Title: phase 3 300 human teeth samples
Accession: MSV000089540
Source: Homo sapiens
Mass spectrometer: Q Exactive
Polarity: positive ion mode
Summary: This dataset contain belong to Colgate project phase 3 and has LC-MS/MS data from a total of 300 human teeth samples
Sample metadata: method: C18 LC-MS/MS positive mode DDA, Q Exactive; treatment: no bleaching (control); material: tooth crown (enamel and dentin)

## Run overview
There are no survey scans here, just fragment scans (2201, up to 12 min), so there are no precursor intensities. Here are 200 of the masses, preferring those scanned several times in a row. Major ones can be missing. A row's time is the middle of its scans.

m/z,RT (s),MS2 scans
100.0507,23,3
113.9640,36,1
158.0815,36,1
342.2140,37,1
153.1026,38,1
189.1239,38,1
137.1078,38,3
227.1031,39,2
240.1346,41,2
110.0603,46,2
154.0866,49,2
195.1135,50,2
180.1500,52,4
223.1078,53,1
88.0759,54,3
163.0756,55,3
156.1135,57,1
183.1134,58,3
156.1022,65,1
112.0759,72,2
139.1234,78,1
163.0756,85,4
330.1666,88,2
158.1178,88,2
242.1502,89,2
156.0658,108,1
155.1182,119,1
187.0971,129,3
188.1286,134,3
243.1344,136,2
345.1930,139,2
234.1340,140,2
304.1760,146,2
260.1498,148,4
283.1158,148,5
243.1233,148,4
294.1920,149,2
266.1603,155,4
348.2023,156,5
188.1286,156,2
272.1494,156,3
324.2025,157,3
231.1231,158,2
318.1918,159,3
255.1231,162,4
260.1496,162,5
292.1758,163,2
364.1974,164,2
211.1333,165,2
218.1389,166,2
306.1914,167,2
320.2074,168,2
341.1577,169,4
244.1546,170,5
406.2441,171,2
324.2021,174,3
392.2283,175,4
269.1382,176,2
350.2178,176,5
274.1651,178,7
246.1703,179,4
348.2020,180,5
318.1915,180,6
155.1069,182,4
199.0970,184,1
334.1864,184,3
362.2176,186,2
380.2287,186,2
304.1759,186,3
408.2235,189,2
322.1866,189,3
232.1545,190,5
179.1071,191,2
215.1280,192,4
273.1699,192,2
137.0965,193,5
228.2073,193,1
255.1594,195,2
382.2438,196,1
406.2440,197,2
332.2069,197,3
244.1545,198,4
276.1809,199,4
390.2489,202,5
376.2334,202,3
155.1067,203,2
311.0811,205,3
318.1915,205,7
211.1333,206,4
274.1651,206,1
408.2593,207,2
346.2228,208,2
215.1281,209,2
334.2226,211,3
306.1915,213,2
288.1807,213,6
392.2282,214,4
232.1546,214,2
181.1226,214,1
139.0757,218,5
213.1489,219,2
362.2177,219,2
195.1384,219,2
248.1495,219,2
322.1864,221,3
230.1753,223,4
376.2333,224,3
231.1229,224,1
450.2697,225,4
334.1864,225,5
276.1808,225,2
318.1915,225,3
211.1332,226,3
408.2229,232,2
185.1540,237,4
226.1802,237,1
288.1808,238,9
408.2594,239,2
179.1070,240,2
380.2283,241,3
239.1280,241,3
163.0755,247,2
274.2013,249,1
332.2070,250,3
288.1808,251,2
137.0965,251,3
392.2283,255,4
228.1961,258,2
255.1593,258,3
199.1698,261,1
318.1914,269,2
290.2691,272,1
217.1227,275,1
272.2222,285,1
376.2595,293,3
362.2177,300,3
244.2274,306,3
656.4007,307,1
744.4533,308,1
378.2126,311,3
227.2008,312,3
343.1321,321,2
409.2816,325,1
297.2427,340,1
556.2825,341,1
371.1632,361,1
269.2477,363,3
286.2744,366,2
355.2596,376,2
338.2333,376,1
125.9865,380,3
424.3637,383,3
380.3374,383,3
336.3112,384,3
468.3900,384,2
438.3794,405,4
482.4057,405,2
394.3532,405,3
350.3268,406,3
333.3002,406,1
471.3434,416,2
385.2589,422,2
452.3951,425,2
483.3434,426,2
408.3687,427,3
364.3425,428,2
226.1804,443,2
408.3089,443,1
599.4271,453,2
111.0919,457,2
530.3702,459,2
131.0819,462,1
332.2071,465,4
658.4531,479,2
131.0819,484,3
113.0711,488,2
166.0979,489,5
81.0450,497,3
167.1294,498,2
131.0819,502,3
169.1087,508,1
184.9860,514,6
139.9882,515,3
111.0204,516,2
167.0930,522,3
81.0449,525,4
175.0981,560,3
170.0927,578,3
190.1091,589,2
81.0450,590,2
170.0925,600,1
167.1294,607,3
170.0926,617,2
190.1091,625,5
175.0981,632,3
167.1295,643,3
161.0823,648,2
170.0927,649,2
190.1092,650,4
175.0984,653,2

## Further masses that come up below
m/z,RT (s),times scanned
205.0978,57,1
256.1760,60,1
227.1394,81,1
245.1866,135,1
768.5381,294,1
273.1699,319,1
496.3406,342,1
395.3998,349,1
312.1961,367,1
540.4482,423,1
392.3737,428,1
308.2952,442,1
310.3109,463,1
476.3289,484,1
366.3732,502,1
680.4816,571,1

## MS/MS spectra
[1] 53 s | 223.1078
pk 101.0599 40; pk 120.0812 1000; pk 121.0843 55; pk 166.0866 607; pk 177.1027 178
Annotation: Neutral formula C11H14N2O3 ([M+H]+); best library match Glycyl-L-phenylalanine, SMILES NCC(=O)NC(Cc1ccccc1)C(=O)O.
Fragment ions: 177.1027: C10H13N2O+ (CH2O2 lost); 166.0866: C9H12NO2+ (C2H3NO lost); 120.0812: C8H10N+ phenylalanine immonium

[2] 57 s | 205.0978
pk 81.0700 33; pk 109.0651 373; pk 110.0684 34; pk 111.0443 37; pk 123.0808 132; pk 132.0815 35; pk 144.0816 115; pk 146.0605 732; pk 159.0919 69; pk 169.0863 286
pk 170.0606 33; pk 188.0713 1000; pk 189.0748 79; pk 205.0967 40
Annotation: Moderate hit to Tryptophan, NC(Cc1c[nH]c2ccccc12)C(=O)O; C11H12N2O2 as [M+H]+. The formula is firmer than the structure. Ambiguous: O=C(O)CNCc1c[nH]c2ccccc12 fits too.
Fragment ions: 205.0967: precursor; 188.0713: C11H10NO2+ (NH3 lost); 170.0606: C11H8NO+ (H2O + NH3 lost); 159.0919: C10H11N2+ (CH2O2 lost); 146.0605: C9H8NO+ (C2H5NO lost); 144.0816: C10H10N+ (CH3NO2 lost); 132.0815: C9H10N+ (C2H3NO2 lost)

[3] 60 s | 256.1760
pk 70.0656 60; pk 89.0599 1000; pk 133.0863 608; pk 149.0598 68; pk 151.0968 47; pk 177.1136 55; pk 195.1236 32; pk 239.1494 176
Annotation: [M+NH4]+ of C10H22O6, probably pentaethylene glycol, OCCOCCOCCOCCOCCO.
Fragment ions: 239.1494: C10H23O6+ (NH3 lost); 151.0968: C6H15O4+ (C4H11NO2 lost); 133.0863: C6H13O3+; 89.0599: C4H9O2+
Candidates for C10H22O6 [M+NH4]+, with the chance of each: pentaethylene glycol, OCCOCCOCCOCCOCCO: 90%; something else: 10%

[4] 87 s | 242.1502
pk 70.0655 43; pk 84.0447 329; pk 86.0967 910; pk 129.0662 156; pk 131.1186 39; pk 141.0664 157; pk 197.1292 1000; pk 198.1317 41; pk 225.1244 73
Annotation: [M+H]+ of C11H19N3O3; a weak lead is CC(C)CC1NC(=O)C(CCC(N)=O)NC1=O or something close to it.
Fragment ions: 225.1244: C11H17N2O3+ (NH3 lost); 197.1292: C10H17N2O2+ (CH3NO lost); 141.0664: C6H9N2O2+ (C5H11NO lost); 129.0662: C5H9N2O2+ (C6H11NO lost); 86.0967: C5H12N+ (C6H8N2O3 lost); 84.0447: C4H6NO+ (C7H14N2O2 lost); 70.0655: C4H8N+ (C7H12N2O3 lost)

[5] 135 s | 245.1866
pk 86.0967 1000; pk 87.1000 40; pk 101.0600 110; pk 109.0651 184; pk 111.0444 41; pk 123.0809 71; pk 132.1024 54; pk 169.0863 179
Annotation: [M+H]+ of C12H24N2O3; a weak lead is Leucylleucine, CC(C)CC(N)C(=O)NC(CC(C)C)C(=O)O or something close to it.
Fragment ions: 132.1024: C6H14NO2+ (C6H11NO lost); 111.0444: C6H7O2+; 109.0651: C7H9O+; 101.0600: C5H9O2+ (C7H16N2O lost); 86.0967: C5H12N+ (C7H13NO3 lost)

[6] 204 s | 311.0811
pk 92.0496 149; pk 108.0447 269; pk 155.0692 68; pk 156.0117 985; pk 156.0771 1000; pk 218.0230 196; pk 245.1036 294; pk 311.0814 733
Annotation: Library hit: Sulfadimethoxine; C12H14N4O4S; [M+H]+; COc1cc(NS(=O)(=O)c2ccc(N)cc2)nc(OC)n1. A positional isomer or stereoisomer could give the same spectrum.
Fragment ions: 311.0814: precursor; 245.1036: C12H13N4O2+ (H2O2S lost); 218.0230: C6H8N3O4S+ (C6H7N lost); 156.0771: C6H10N3O2+ (C6H5NO2S lost); 156.0117: C6H6NO2S+ (C6H9N3O2 lost); 108.0447: C6H6NO+; 92.0496: C6H6N+

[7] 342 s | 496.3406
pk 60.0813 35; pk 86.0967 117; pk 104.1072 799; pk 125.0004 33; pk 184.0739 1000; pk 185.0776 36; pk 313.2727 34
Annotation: lysophosphatidylcholine; LPC 16:0; C24H50NO7P; [M+H]+.
Fragment ions: 184.0739: C5H15NO4P+; 104.1072: C5H14NO+; 86.0967: C5H12N+

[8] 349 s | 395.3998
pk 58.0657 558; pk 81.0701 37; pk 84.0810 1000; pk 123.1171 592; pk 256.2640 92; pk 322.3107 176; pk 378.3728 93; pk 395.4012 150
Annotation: Likely N-(2,2,6,6-tetramethylpiperidin-4-yl)hexadecanamide, CCCCCCCCCCCCCCCC(=O)NC1CC(C)(C)NC(C)(C)C1 or a close isomer (C25H50N2O, [M+H]+). Class: Fatty Acyls.
Fragment ions: 395.4012: precursor; 378.3728: C25H48NO+ (NH3 lost); 322.3107: C21H40NO+ (C4H11N lost); 256.2640: C16H34NO+ (C9H17N lost); 123.1171: C9H15+; 84.0810: C5H10N+; 58.0657: C3H8N+

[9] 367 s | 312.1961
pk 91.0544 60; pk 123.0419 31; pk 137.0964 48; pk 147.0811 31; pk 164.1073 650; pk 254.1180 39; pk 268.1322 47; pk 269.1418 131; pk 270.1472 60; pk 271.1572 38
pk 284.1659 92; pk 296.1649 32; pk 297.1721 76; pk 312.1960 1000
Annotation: [M+H]+ of C20H25NO2; a weak lead is CC1=CC(=O)C(C(C)C)=CC1=Nc1cc(C(C)C)c(O)cc1C or something close to it.
Fragment ions: 312.1960: precursor; 297.1721: C19H23NO2+•; 296.1649: C19H22NO2+ (CH4 lost); 284.1659: C18H22NO2+ (C2H4 lost); 269.1418: C17H19NO2+•; 254.1180: C16H16NO2+ (C4H10 lost); 164.1073: C10H14NO+ (C10H12O lost); 147.0811: C10H11O+ (C10H15NO lost); 137.0964: C9H13O+ (C11H13NO lost); 91.0544: C7H7+
Candidates for C20H25NO2 [M+H]+, with the chance of each: CC1=CC(=O)C(C(C)C)=CC1=Nc1cc(C(C)C)c(O)cc1C: 42%; CC1=C(C)C(=Nc2c(C)c(C)c(O)c(C)c2C)C(C)=C(C)C1=O: 5%; something else: 53%

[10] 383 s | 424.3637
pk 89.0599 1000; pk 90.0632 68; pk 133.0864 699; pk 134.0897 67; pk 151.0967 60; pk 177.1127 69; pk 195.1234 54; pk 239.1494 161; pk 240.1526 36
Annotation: Likely Laureth-5, CCCCCCCCCCCCOCCOCCOCCOCCOCCO or a close isomer (C22H46O6, [M+NH4]+). Class: Organooxygen compounds.
Fragment ions: 239.1494: C10H23O6+ (C12H27N lost); 195.1234: C8H19O5+; 151.0967: C6H15O4+
Candidates for C22H46O6 [M+NH4]+, with the chance of each: Laureth-5, CCCCCCCCCCCCOCCOCCOCCOCCOCCO: 49%; CCCCCCCCCCC(C)OCCOCCOCCOCCOCCO: 17%; CCCCCCCCCC(CC)OCCOCCOCCOCCOCCO: 9%; CCCCCCCC(CCCC)OCCOCCOCCOCCOCCO: 4%; something else: 21%

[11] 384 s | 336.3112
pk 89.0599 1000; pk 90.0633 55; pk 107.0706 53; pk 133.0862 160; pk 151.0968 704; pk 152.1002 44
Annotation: Likely Triethylene Glycol Monododecyl Ether, CCCCCCCCCCCCOCCOCCOCCO or a close isomer (C18H38O4, [M+NH4]+).
Fragment ions: 151.0968: C6H15O4+ (C12H27N lost); 107.0706: C4H11O3+

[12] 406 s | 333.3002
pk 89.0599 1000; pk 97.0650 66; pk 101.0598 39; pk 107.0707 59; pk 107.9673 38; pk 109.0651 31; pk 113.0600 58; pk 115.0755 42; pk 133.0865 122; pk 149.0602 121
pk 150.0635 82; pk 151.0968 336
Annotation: [M+H]+ of C19H40O4; a weak lead is 2-[2-(2-tridecoxyethoxy)ethoxy]ethanol, CCCCCCCCCCCCCOCCOCCOCCO or something close to it.
Fragment ions: 151.0968: C6H15O4+ (C13H26 lost); 115.0755: C6H11O2+; 113.0600: C6H9O2+; 107.0707: C4H11O3+; 97.0650: C6H9O+

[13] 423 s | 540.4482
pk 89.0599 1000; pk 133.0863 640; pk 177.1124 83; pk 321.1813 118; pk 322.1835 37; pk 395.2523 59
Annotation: [M+NH4]+ of C28H58O8; a weak lead is CCCCCCCCCCCCCCOCCOCCOCCOCCOCCOCCOCCO or something close to it.

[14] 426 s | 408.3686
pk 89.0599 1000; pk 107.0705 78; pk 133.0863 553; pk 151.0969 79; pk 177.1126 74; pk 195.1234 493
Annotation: [M+NH4]+ of C22H46O5; a weak lead is 2-[2-[2-(2-tetradecoxyethoxy)ethoxy]ethoxy]ethanol, CCCCCCCCCCCCCCOCCOCCOCCOCCO or something close to it.
Fragment ions: 195.1234: C8H19O5+; 151.0969: C6H15O4+; 107.0705: C4H11O3+

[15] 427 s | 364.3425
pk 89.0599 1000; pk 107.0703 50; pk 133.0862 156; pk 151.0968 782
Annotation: [M+NH4]+ of C20H42O4; a weak lead is 2-[2-(2-tetradecoxyethoxy)ethoxy]ethanol, CCCCCCCCCCCCCCOCCOCCOCCO or something close to it.
Fragment ions: 151.0968: C6H15O4+; 107.0703: C4H11O3+

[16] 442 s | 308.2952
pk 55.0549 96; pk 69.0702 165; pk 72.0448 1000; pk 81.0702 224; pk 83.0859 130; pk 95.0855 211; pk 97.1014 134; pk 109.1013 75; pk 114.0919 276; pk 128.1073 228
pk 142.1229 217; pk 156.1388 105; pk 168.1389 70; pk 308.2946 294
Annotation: A weak lead: FA 18:2 amide of dimethylamine, C20H37NO, [M+H]+.
Fragment ions: 308.2946: precursor; 168.1389: C10H18NO+ (C10H20 lost); 156.1388: C9H18NO+ (C11H20 lost); 142.1229: C8H16NO+ (C12H22 lost); 128.1073: C7H14NO+ (C13H24 lost); 114.0919: C6H12NO+ (C14H26 lost); 109.1013: C8H13+ (C12H25NO lost); 97.1014: C7H13+; 95.0855: C7H11+; 83.0859: C6H11+; 81.0702: C6H9+; 72.0448: C3H6NO+; 69.0702: C5H9+; 55.0549: C4H7+

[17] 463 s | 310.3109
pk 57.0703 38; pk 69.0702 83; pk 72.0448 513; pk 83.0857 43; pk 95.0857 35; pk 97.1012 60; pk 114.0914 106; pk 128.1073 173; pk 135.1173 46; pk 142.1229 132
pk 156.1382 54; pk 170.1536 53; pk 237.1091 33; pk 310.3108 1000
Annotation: Probably FA 18:1 amide of dimethylamine, C20H39NO, as [M+H]+.
Fragment ions: 310.3108: precursor; 170.1536: C10H20NO+ (C10H20 lost); 156.1382: C9H18NO+ (C11H22 lost); 142.1229: C8H16NO+ (C12H24 lost); 135.1173: C10H15+; 128.1073: C7H14NO+ (C13H26 lost); 114.0914: C6H12NO+ (C14H28 lost); 97.1012: C7H13+; 95.0857: C7H11+; 83.0857: C6H11+; 72.0448: C3H6NO+; 69.0702: C5H9+; 57.0703: C4H9+

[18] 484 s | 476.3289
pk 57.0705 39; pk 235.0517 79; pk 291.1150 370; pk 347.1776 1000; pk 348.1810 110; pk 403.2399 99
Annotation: Tentatively bis(2,4-ditert-butylphenyl) hydrogen phosphite, CC(C)(C)c1ccc(OP(O)Oc2ccc(C(C)(C)C)cc2C(C)(C)C)c(C(C)(C)C)c1 (C28H43O3P, [M+NH4]+).
Fragment ions: 403.2399: C24H36O3P+ (C4H11N lost); 347.1776: C20H28O3P+ (C8H19N lost); 291.1150: C16H20O3P+ (C12H27N lost); 235.0517: C12H12O3P+
Candidates for C28H43O3P [M+NH4]+, with the chance of each: bis(2,4-ditert-butylphenyl) hydrogen phosphite, CC(C)(C)c1ccc(OP(O)Oc2ccc(C(C)(C)C)cc2C(C)(C)C)c(C(C)(C)C)c1: 57%; something else: 43%

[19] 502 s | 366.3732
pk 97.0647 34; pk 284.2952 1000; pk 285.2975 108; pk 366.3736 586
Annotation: Likely N-cyclohexyloctadecanamide, CCCCCCCCCCCCCCCCCC(=O)NC1CCCCC1 or a close isomer (C24H47NO, [M+H]+). Class: Fatty Acyls.
Fragment ions: 366.3736: precursor; 284.2952: C18H38NO+ (C6H10 lost)

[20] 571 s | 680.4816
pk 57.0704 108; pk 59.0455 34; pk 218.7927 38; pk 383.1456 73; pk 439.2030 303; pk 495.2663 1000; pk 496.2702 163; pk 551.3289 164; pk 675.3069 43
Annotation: [M+NH4]+ of C42H63O4P; a weak lead is Tris(2,4-di-tert-butylphenyl)phosphate, CC(C)(C)c1ccc(OP(=O)(Oc2ccc(C(C)(C)C)cc2C(C)(C)C)Oc2ccc(C(C)(C)C)cc2C(C)(C)C)c(C(C)(C)C)c1 or something close to it.
Fragment ions: 551.3289: C34H48O4P+ (C8H19N lost); 495.2663: C30H40O4P+ (C12H27N lost); 439.2030: C26H32O4P+; 57.0704: C4H9+
Candidates for C42H63O4P [M+NH4]+, with the chance of each: Tris(2,4-di-tert-butylphenyl)phosphate, CC(C)(C)c1ccc(OP(=O)(Oc2ccc(C(C)(C)C)cc2C(C)(C)C)Oc2ccc(C(C)(C)C)cc2C(C)(C)C)c(C(C)(C)C)c1: 47%; tris(3,5-ditert-butylphenyl) phosphate, CC(C)(C)c1cc(OP(=O)(Oc2cc(C(C)(C)C)cc(C(C)(C)C)c2)Oc2cc(C(C)(C)C)cc(C(C)(C)C)c2)cc(C(C)(C)C)c1: 3%; something else: 50%

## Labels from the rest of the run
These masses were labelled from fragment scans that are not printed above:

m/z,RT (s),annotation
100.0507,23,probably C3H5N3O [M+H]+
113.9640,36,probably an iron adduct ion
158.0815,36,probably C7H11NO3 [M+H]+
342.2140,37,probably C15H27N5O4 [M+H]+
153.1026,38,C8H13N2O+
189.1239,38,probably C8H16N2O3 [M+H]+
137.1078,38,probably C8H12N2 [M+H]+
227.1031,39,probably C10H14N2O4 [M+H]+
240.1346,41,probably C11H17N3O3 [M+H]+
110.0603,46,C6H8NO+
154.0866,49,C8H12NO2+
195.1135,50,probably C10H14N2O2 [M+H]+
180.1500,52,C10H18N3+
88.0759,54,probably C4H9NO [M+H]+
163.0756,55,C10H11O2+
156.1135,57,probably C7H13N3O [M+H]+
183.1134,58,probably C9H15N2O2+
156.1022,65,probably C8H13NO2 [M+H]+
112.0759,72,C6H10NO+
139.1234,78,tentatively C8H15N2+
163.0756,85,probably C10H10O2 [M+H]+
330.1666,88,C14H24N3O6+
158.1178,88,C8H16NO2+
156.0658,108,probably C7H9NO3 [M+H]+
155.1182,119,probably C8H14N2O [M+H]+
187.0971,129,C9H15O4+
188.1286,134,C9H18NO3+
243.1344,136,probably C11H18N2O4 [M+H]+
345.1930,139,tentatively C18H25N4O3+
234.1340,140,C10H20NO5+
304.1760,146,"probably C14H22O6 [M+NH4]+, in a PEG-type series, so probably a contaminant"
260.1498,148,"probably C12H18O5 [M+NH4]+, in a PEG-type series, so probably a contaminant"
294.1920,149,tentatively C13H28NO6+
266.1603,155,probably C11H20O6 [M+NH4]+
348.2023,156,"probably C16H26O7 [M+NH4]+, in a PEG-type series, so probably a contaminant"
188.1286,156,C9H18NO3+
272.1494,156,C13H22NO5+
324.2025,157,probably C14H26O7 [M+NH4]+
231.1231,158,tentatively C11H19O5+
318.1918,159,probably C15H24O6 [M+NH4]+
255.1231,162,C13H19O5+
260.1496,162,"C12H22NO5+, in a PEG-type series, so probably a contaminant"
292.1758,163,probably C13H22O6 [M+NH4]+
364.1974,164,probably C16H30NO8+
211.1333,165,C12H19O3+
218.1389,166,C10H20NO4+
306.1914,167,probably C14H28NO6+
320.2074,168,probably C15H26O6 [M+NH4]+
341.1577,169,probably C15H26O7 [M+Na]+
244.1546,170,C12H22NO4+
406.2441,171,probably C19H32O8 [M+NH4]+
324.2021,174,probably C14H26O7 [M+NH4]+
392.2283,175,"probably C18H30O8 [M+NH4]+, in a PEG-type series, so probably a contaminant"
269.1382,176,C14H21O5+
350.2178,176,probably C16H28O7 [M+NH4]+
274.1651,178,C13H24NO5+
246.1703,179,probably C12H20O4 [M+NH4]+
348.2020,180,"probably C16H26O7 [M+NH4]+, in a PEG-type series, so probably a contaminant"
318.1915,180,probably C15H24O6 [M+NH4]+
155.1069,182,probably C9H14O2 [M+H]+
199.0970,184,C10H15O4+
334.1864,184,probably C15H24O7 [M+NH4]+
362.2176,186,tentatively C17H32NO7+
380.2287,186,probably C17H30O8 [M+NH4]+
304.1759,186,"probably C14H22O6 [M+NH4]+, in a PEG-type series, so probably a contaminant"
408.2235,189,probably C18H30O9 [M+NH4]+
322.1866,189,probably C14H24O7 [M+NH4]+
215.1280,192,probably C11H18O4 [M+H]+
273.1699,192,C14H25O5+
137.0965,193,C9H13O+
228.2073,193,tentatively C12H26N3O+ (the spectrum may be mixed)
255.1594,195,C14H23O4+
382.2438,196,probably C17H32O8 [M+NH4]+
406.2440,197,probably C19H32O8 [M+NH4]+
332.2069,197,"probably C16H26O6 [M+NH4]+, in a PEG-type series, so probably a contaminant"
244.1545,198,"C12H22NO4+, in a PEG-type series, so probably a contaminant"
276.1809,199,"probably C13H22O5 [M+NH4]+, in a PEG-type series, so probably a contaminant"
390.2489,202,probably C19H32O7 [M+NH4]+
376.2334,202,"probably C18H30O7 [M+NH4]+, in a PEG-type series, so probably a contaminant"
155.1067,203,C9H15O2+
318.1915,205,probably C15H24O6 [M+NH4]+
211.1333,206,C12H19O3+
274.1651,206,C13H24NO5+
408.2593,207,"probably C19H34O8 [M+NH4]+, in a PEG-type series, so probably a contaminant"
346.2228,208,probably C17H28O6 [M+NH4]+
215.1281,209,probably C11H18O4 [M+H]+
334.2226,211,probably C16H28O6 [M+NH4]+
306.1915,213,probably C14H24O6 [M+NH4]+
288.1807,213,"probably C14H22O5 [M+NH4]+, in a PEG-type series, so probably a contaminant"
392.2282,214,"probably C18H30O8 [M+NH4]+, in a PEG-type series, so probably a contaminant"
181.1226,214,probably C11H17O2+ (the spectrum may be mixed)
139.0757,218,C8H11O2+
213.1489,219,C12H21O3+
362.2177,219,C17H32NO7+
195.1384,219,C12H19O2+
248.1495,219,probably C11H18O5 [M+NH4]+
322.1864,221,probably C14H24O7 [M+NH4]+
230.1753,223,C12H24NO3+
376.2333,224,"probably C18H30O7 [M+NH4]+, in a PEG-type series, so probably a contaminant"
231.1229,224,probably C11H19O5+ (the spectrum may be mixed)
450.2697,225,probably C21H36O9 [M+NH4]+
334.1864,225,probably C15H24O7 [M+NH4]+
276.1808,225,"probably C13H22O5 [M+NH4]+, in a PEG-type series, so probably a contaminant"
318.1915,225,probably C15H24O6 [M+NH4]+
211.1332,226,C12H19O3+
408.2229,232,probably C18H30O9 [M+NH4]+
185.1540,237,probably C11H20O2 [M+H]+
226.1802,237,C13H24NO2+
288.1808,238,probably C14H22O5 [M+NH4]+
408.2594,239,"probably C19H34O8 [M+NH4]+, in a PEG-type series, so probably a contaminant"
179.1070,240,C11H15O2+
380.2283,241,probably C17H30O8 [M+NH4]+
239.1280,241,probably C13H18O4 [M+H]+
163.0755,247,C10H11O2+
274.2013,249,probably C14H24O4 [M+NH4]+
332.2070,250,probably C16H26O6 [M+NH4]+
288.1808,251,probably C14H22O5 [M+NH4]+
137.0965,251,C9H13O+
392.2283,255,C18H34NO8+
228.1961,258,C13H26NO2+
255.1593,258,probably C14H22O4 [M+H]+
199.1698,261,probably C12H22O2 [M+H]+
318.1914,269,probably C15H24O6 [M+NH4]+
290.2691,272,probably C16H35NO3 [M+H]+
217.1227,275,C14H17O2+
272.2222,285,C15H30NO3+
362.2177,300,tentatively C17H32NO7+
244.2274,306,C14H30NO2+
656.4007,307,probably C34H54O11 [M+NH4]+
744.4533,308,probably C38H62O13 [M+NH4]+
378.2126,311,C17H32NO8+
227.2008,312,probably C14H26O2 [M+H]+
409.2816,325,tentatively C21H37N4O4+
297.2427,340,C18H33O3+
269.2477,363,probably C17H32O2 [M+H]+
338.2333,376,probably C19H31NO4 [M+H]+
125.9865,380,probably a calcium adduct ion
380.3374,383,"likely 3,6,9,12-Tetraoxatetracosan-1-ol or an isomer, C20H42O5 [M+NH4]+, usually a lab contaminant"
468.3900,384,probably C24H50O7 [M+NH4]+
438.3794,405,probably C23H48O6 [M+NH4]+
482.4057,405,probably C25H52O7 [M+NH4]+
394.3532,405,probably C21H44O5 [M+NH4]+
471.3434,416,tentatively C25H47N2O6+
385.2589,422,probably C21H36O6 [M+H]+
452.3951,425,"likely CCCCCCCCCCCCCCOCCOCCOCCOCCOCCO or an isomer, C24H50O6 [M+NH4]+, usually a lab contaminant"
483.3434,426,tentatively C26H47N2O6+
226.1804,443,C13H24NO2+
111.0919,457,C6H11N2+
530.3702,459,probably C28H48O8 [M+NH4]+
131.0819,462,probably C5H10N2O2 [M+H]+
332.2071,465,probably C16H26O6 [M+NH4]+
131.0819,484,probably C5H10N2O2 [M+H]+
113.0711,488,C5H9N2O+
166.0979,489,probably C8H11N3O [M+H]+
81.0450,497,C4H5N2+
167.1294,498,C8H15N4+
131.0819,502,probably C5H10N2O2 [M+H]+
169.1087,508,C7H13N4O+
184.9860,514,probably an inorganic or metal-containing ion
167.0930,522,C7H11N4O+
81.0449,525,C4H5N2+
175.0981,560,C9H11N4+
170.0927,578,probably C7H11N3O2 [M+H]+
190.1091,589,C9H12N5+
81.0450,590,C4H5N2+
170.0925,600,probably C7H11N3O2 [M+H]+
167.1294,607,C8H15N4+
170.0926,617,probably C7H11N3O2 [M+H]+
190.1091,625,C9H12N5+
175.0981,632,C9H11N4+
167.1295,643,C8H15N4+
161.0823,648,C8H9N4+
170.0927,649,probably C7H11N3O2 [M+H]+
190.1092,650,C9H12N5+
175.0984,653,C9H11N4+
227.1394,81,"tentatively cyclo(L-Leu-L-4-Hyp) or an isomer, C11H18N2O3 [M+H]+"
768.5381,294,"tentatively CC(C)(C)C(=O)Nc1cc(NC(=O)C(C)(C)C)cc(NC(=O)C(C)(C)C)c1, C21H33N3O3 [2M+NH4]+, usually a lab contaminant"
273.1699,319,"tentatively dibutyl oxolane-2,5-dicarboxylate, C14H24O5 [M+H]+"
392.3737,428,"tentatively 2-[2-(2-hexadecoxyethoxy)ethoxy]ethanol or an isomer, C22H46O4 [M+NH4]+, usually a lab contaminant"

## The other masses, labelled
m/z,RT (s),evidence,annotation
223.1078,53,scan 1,"putatively Glycyl-L-phenylalanine, C11H14N2O3 [M+H]+"
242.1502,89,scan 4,"tentatively CC(C)CC1NC(=O)C(CCC(N)=O)NC1=O or an isomer, C11H19N3O3 [M+H]+"
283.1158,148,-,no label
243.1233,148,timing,"probably [M+H]+ of the molecule that gives 260.1498 (C12H18O5), in a PEG-type series, so probably a contaminant"
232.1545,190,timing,probably [M+NH4]+ of the molecule that gives 215.1280 (C11H18O4)
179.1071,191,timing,probably [M+H-2H2O]+ of the molecule that gives 215.1280 (C11H18O4)
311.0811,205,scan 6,"putatively Sulfadimethoxine, C12H14N4O4S [M+H]+, often an added standard"
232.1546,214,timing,probably [M+NH4]+ of the molecule that gives 215.1281 (C11H18O4)
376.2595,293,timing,"probably [M+H]+ of the molecule that gives 768.5381 (C21H33N3O3), usually a lab contaminant"
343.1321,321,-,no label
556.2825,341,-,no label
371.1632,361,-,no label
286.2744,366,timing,probably [M+NH4]+ of the molecule that gives 269.2477 (C17H32O2)
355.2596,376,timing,probably [M+NH4]+ of the molecule that gives 338.2333 (C19H31NO4)
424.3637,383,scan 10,"likely Laureth-5 or an isomer, C22H46O6 [M+NH4]+, usually a lab contaminant"
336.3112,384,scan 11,"likely Triethylene Glycol Monododecyl Ether or an isomer, C18H38O4 [M+NH4]+, usually a lab contaminant"
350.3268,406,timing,"probably [M+NH4]+ of the molecule that gives 333.3002 (tentatively 2-[2-(2-tridecoxyethoxy)ethoxy]ethanol or an isomer), usually a lab contaminant"
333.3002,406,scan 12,"tentatively 2-[2-(2-tridecoxyethoxy)ethoxy]ethanol or an isomer, C19H40O4 [M+H]+, usually a lab contaminant"
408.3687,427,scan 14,"tentatively 2-[2-[2-(2-tetradecoxyethoxy)ethoxy]ethoxy]ethanol or an isomer, C22H46O5 [M+NH4]+, usually a lab contaminant"
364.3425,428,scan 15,"tentatively 2-[2-(2-tetradecoxyethoxy)ethoxy]ethanol or an isomer, C20H42O4 [M+NH4]+, usually a lab contaminant"
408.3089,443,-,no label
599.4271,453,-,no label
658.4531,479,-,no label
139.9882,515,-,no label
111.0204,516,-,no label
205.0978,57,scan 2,"tentatively Tryptophan or an isomer, C11H12N2O2 [M+H]+"
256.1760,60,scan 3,"likely pentaethylene glycol, C10H22O6 [M+NH4]+, usually a lab contaminant"
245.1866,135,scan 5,"tentatively Leucylleucine or an isomer, C12H24N2O3 [M+H]+"
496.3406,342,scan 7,"LPC 16:0, C24H50NO7P [M+H]+"
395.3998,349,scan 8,"likely N-(2,2,6,6-tetramethylpiperidin-4-yl)hexadecanamide or an isomer, C25H50N2O [M+H]+, usually a lab contaminant"
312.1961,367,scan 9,"tentatively CC1=CC(=O)C(C(C)C)=CC1=Nc1cc(C(C)C)c(O)cc1C or an isomer, C20H25NO2 [M+H]+"
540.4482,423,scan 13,"tentatively CCCCCCCCCCCCCCOCCOCCOCCOCCOCCOCCOCCO or an isomer, C28H58O8 [M+NH4]+, usually a lab contaminant"
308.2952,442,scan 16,"tentatively FA 18:2 amide of dimethylamine, C20H37NO [M+H]+"
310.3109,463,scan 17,"likely FA 18:1 amide of dimethylamine, C20H39NO [M+H]+, usually a lab contaminant"
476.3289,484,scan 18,"tentatively bis(2,4-ditert-butylphenyl) hydrogen phosphite, C28H43O3P [M+NH4]+, usually a lab contaminant"
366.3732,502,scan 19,"likely N-cyclohexyloctadecanamide or an isomer, C24H47NO [M+H]+, usually a lab contaminant"
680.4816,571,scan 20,"tentatively Tris(2,4-di-tert-butylphenyl)phosphate or an isomer, C42H63O4P [M+NH4]+, usually a lab contaminant"

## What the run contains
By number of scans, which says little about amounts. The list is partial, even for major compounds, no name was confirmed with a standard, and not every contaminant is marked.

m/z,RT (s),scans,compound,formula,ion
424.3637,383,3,"likely Laureth-5 or an isomer, usually a lab contaminant",C22H46O6,[M+NH4]+
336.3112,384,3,"likely Triethylene Glycol Monododecyl Ether or an isomer, usually a lab contaminant",C18H38O4,[M+NH4]+
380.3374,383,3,"likely 3,6,9,12-Tetraoxatetracosan-1-ol or an isomer, usually a lab contaminant",C20H42O5,[M+NH4]+
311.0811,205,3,"putatively Sulfadimethoxine, often an added standard",C12H14N4O4S,[M+H]+
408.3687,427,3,"tentatively 2-[2-[2-(2-tetradecoxyethoxy)ethoxy]ethoxy]ethanol or an isomer, usually a lab contaminant",C22H46O5,[M+NH4]+
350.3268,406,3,"tentatively 2-[2-(2-tridecoxyethoxy)ethoxy]ethanol or an isomer, usually a lab contaminant",C19H40O4,probably [M+NH4]+
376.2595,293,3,"tentatively CC(C)(C)C(=O)Nc1cc(NC(=O)C(C)(C)C)cc(NC(=O)C(C)(C)C)c1, usually a lab contaminant",C21H33N3O3,probably [M+H]+
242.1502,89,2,tentatively CC(C)CC1NC(=O)C(CCC(N)=O)NC1=O or an isomer,C11H19N3O3,[M+H]+
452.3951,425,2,"likely CCCCCCCCCCCCCCOCCOCCOCCOCCOCCO or an isomer, usually a lab contaminant",C24H50O6,[M+NH4]+
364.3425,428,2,"tentatively 2-[2-(2-tetradecoxyethoxy)ethoxy]ethanol or an isomer, usually a lab contaminant",C20H42O4,[M+NH4]+
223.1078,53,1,putatively Glycyl-L-phenylalanine,C11H14N2O3,[M+H]+
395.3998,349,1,"likely N-(2,2,6,6-tetramethylpiperidin-4-yl)hexadecanamide or an isomer, usually a lab contaminant",C25H50N2O,[M+H]+
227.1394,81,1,tentatively cyclo(L-Leu-L-4-Hyp) or an isomer,C11H18N2O3,[M+H]+
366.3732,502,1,"likely N-cyclohexyloctadecanamide or an isomer, usually a lab contaminant",C24H47NO,[M+H]+
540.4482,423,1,"tentatively CCCCCCCCCCCCCCOCCOCCOCCOCCOCCOCCOCCO or an isomer, usually a lab contaminant",C28H58O8,[M+NH4]+
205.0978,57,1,tentatively Tryptophan or an isomer,C11H12N2O2,[M+H]+
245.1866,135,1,tentatively Leucylleucine or an isomer,C12H24N2O3,[M+H]+
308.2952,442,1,tentatively FA 18:2 amide of dimethylamine,C20H37NO,[M+H]+
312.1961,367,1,tentatively CC1=CC(=O)C(C(C)C)=CC1=Nc1cc(C(C)C)c(O)cc1C or an isomer,C20H25NO2,[M+H]+
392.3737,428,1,"tentatively 2-[2-(2-hexadecoxyethoxy)ethoxy]ethanol or an isomer, usually a lab contaminant",C22H46O4,[M+NH4]+
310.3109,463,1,"likely FA 18:1 amide of dimethylamine, usually a lab contaminant",C20H39NO,[M+H]+
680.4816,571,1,"tentatively Tris(2,4-di-tert-butylphenyl)phosphate or an isomer, usually a lab contaminant",C42H63O4P,[M+NH4]+
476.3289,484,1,"tentatively bis(2,4-ditert-butylphenyl) hydrogen phosphite, usually a lab contaminant",C28H43O3P,[M+NH4]+
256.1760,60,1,"likely pentaethylene glycol, usually a lab contaminant",C10H22O6,[M+NH4]+
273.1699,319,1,"tentatively dibutyl oxolane-2,5-dicarboxylate",C14H24O5,[M+H]+
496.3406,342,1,LPC 16:0,C24H50NO7P,[M+H]+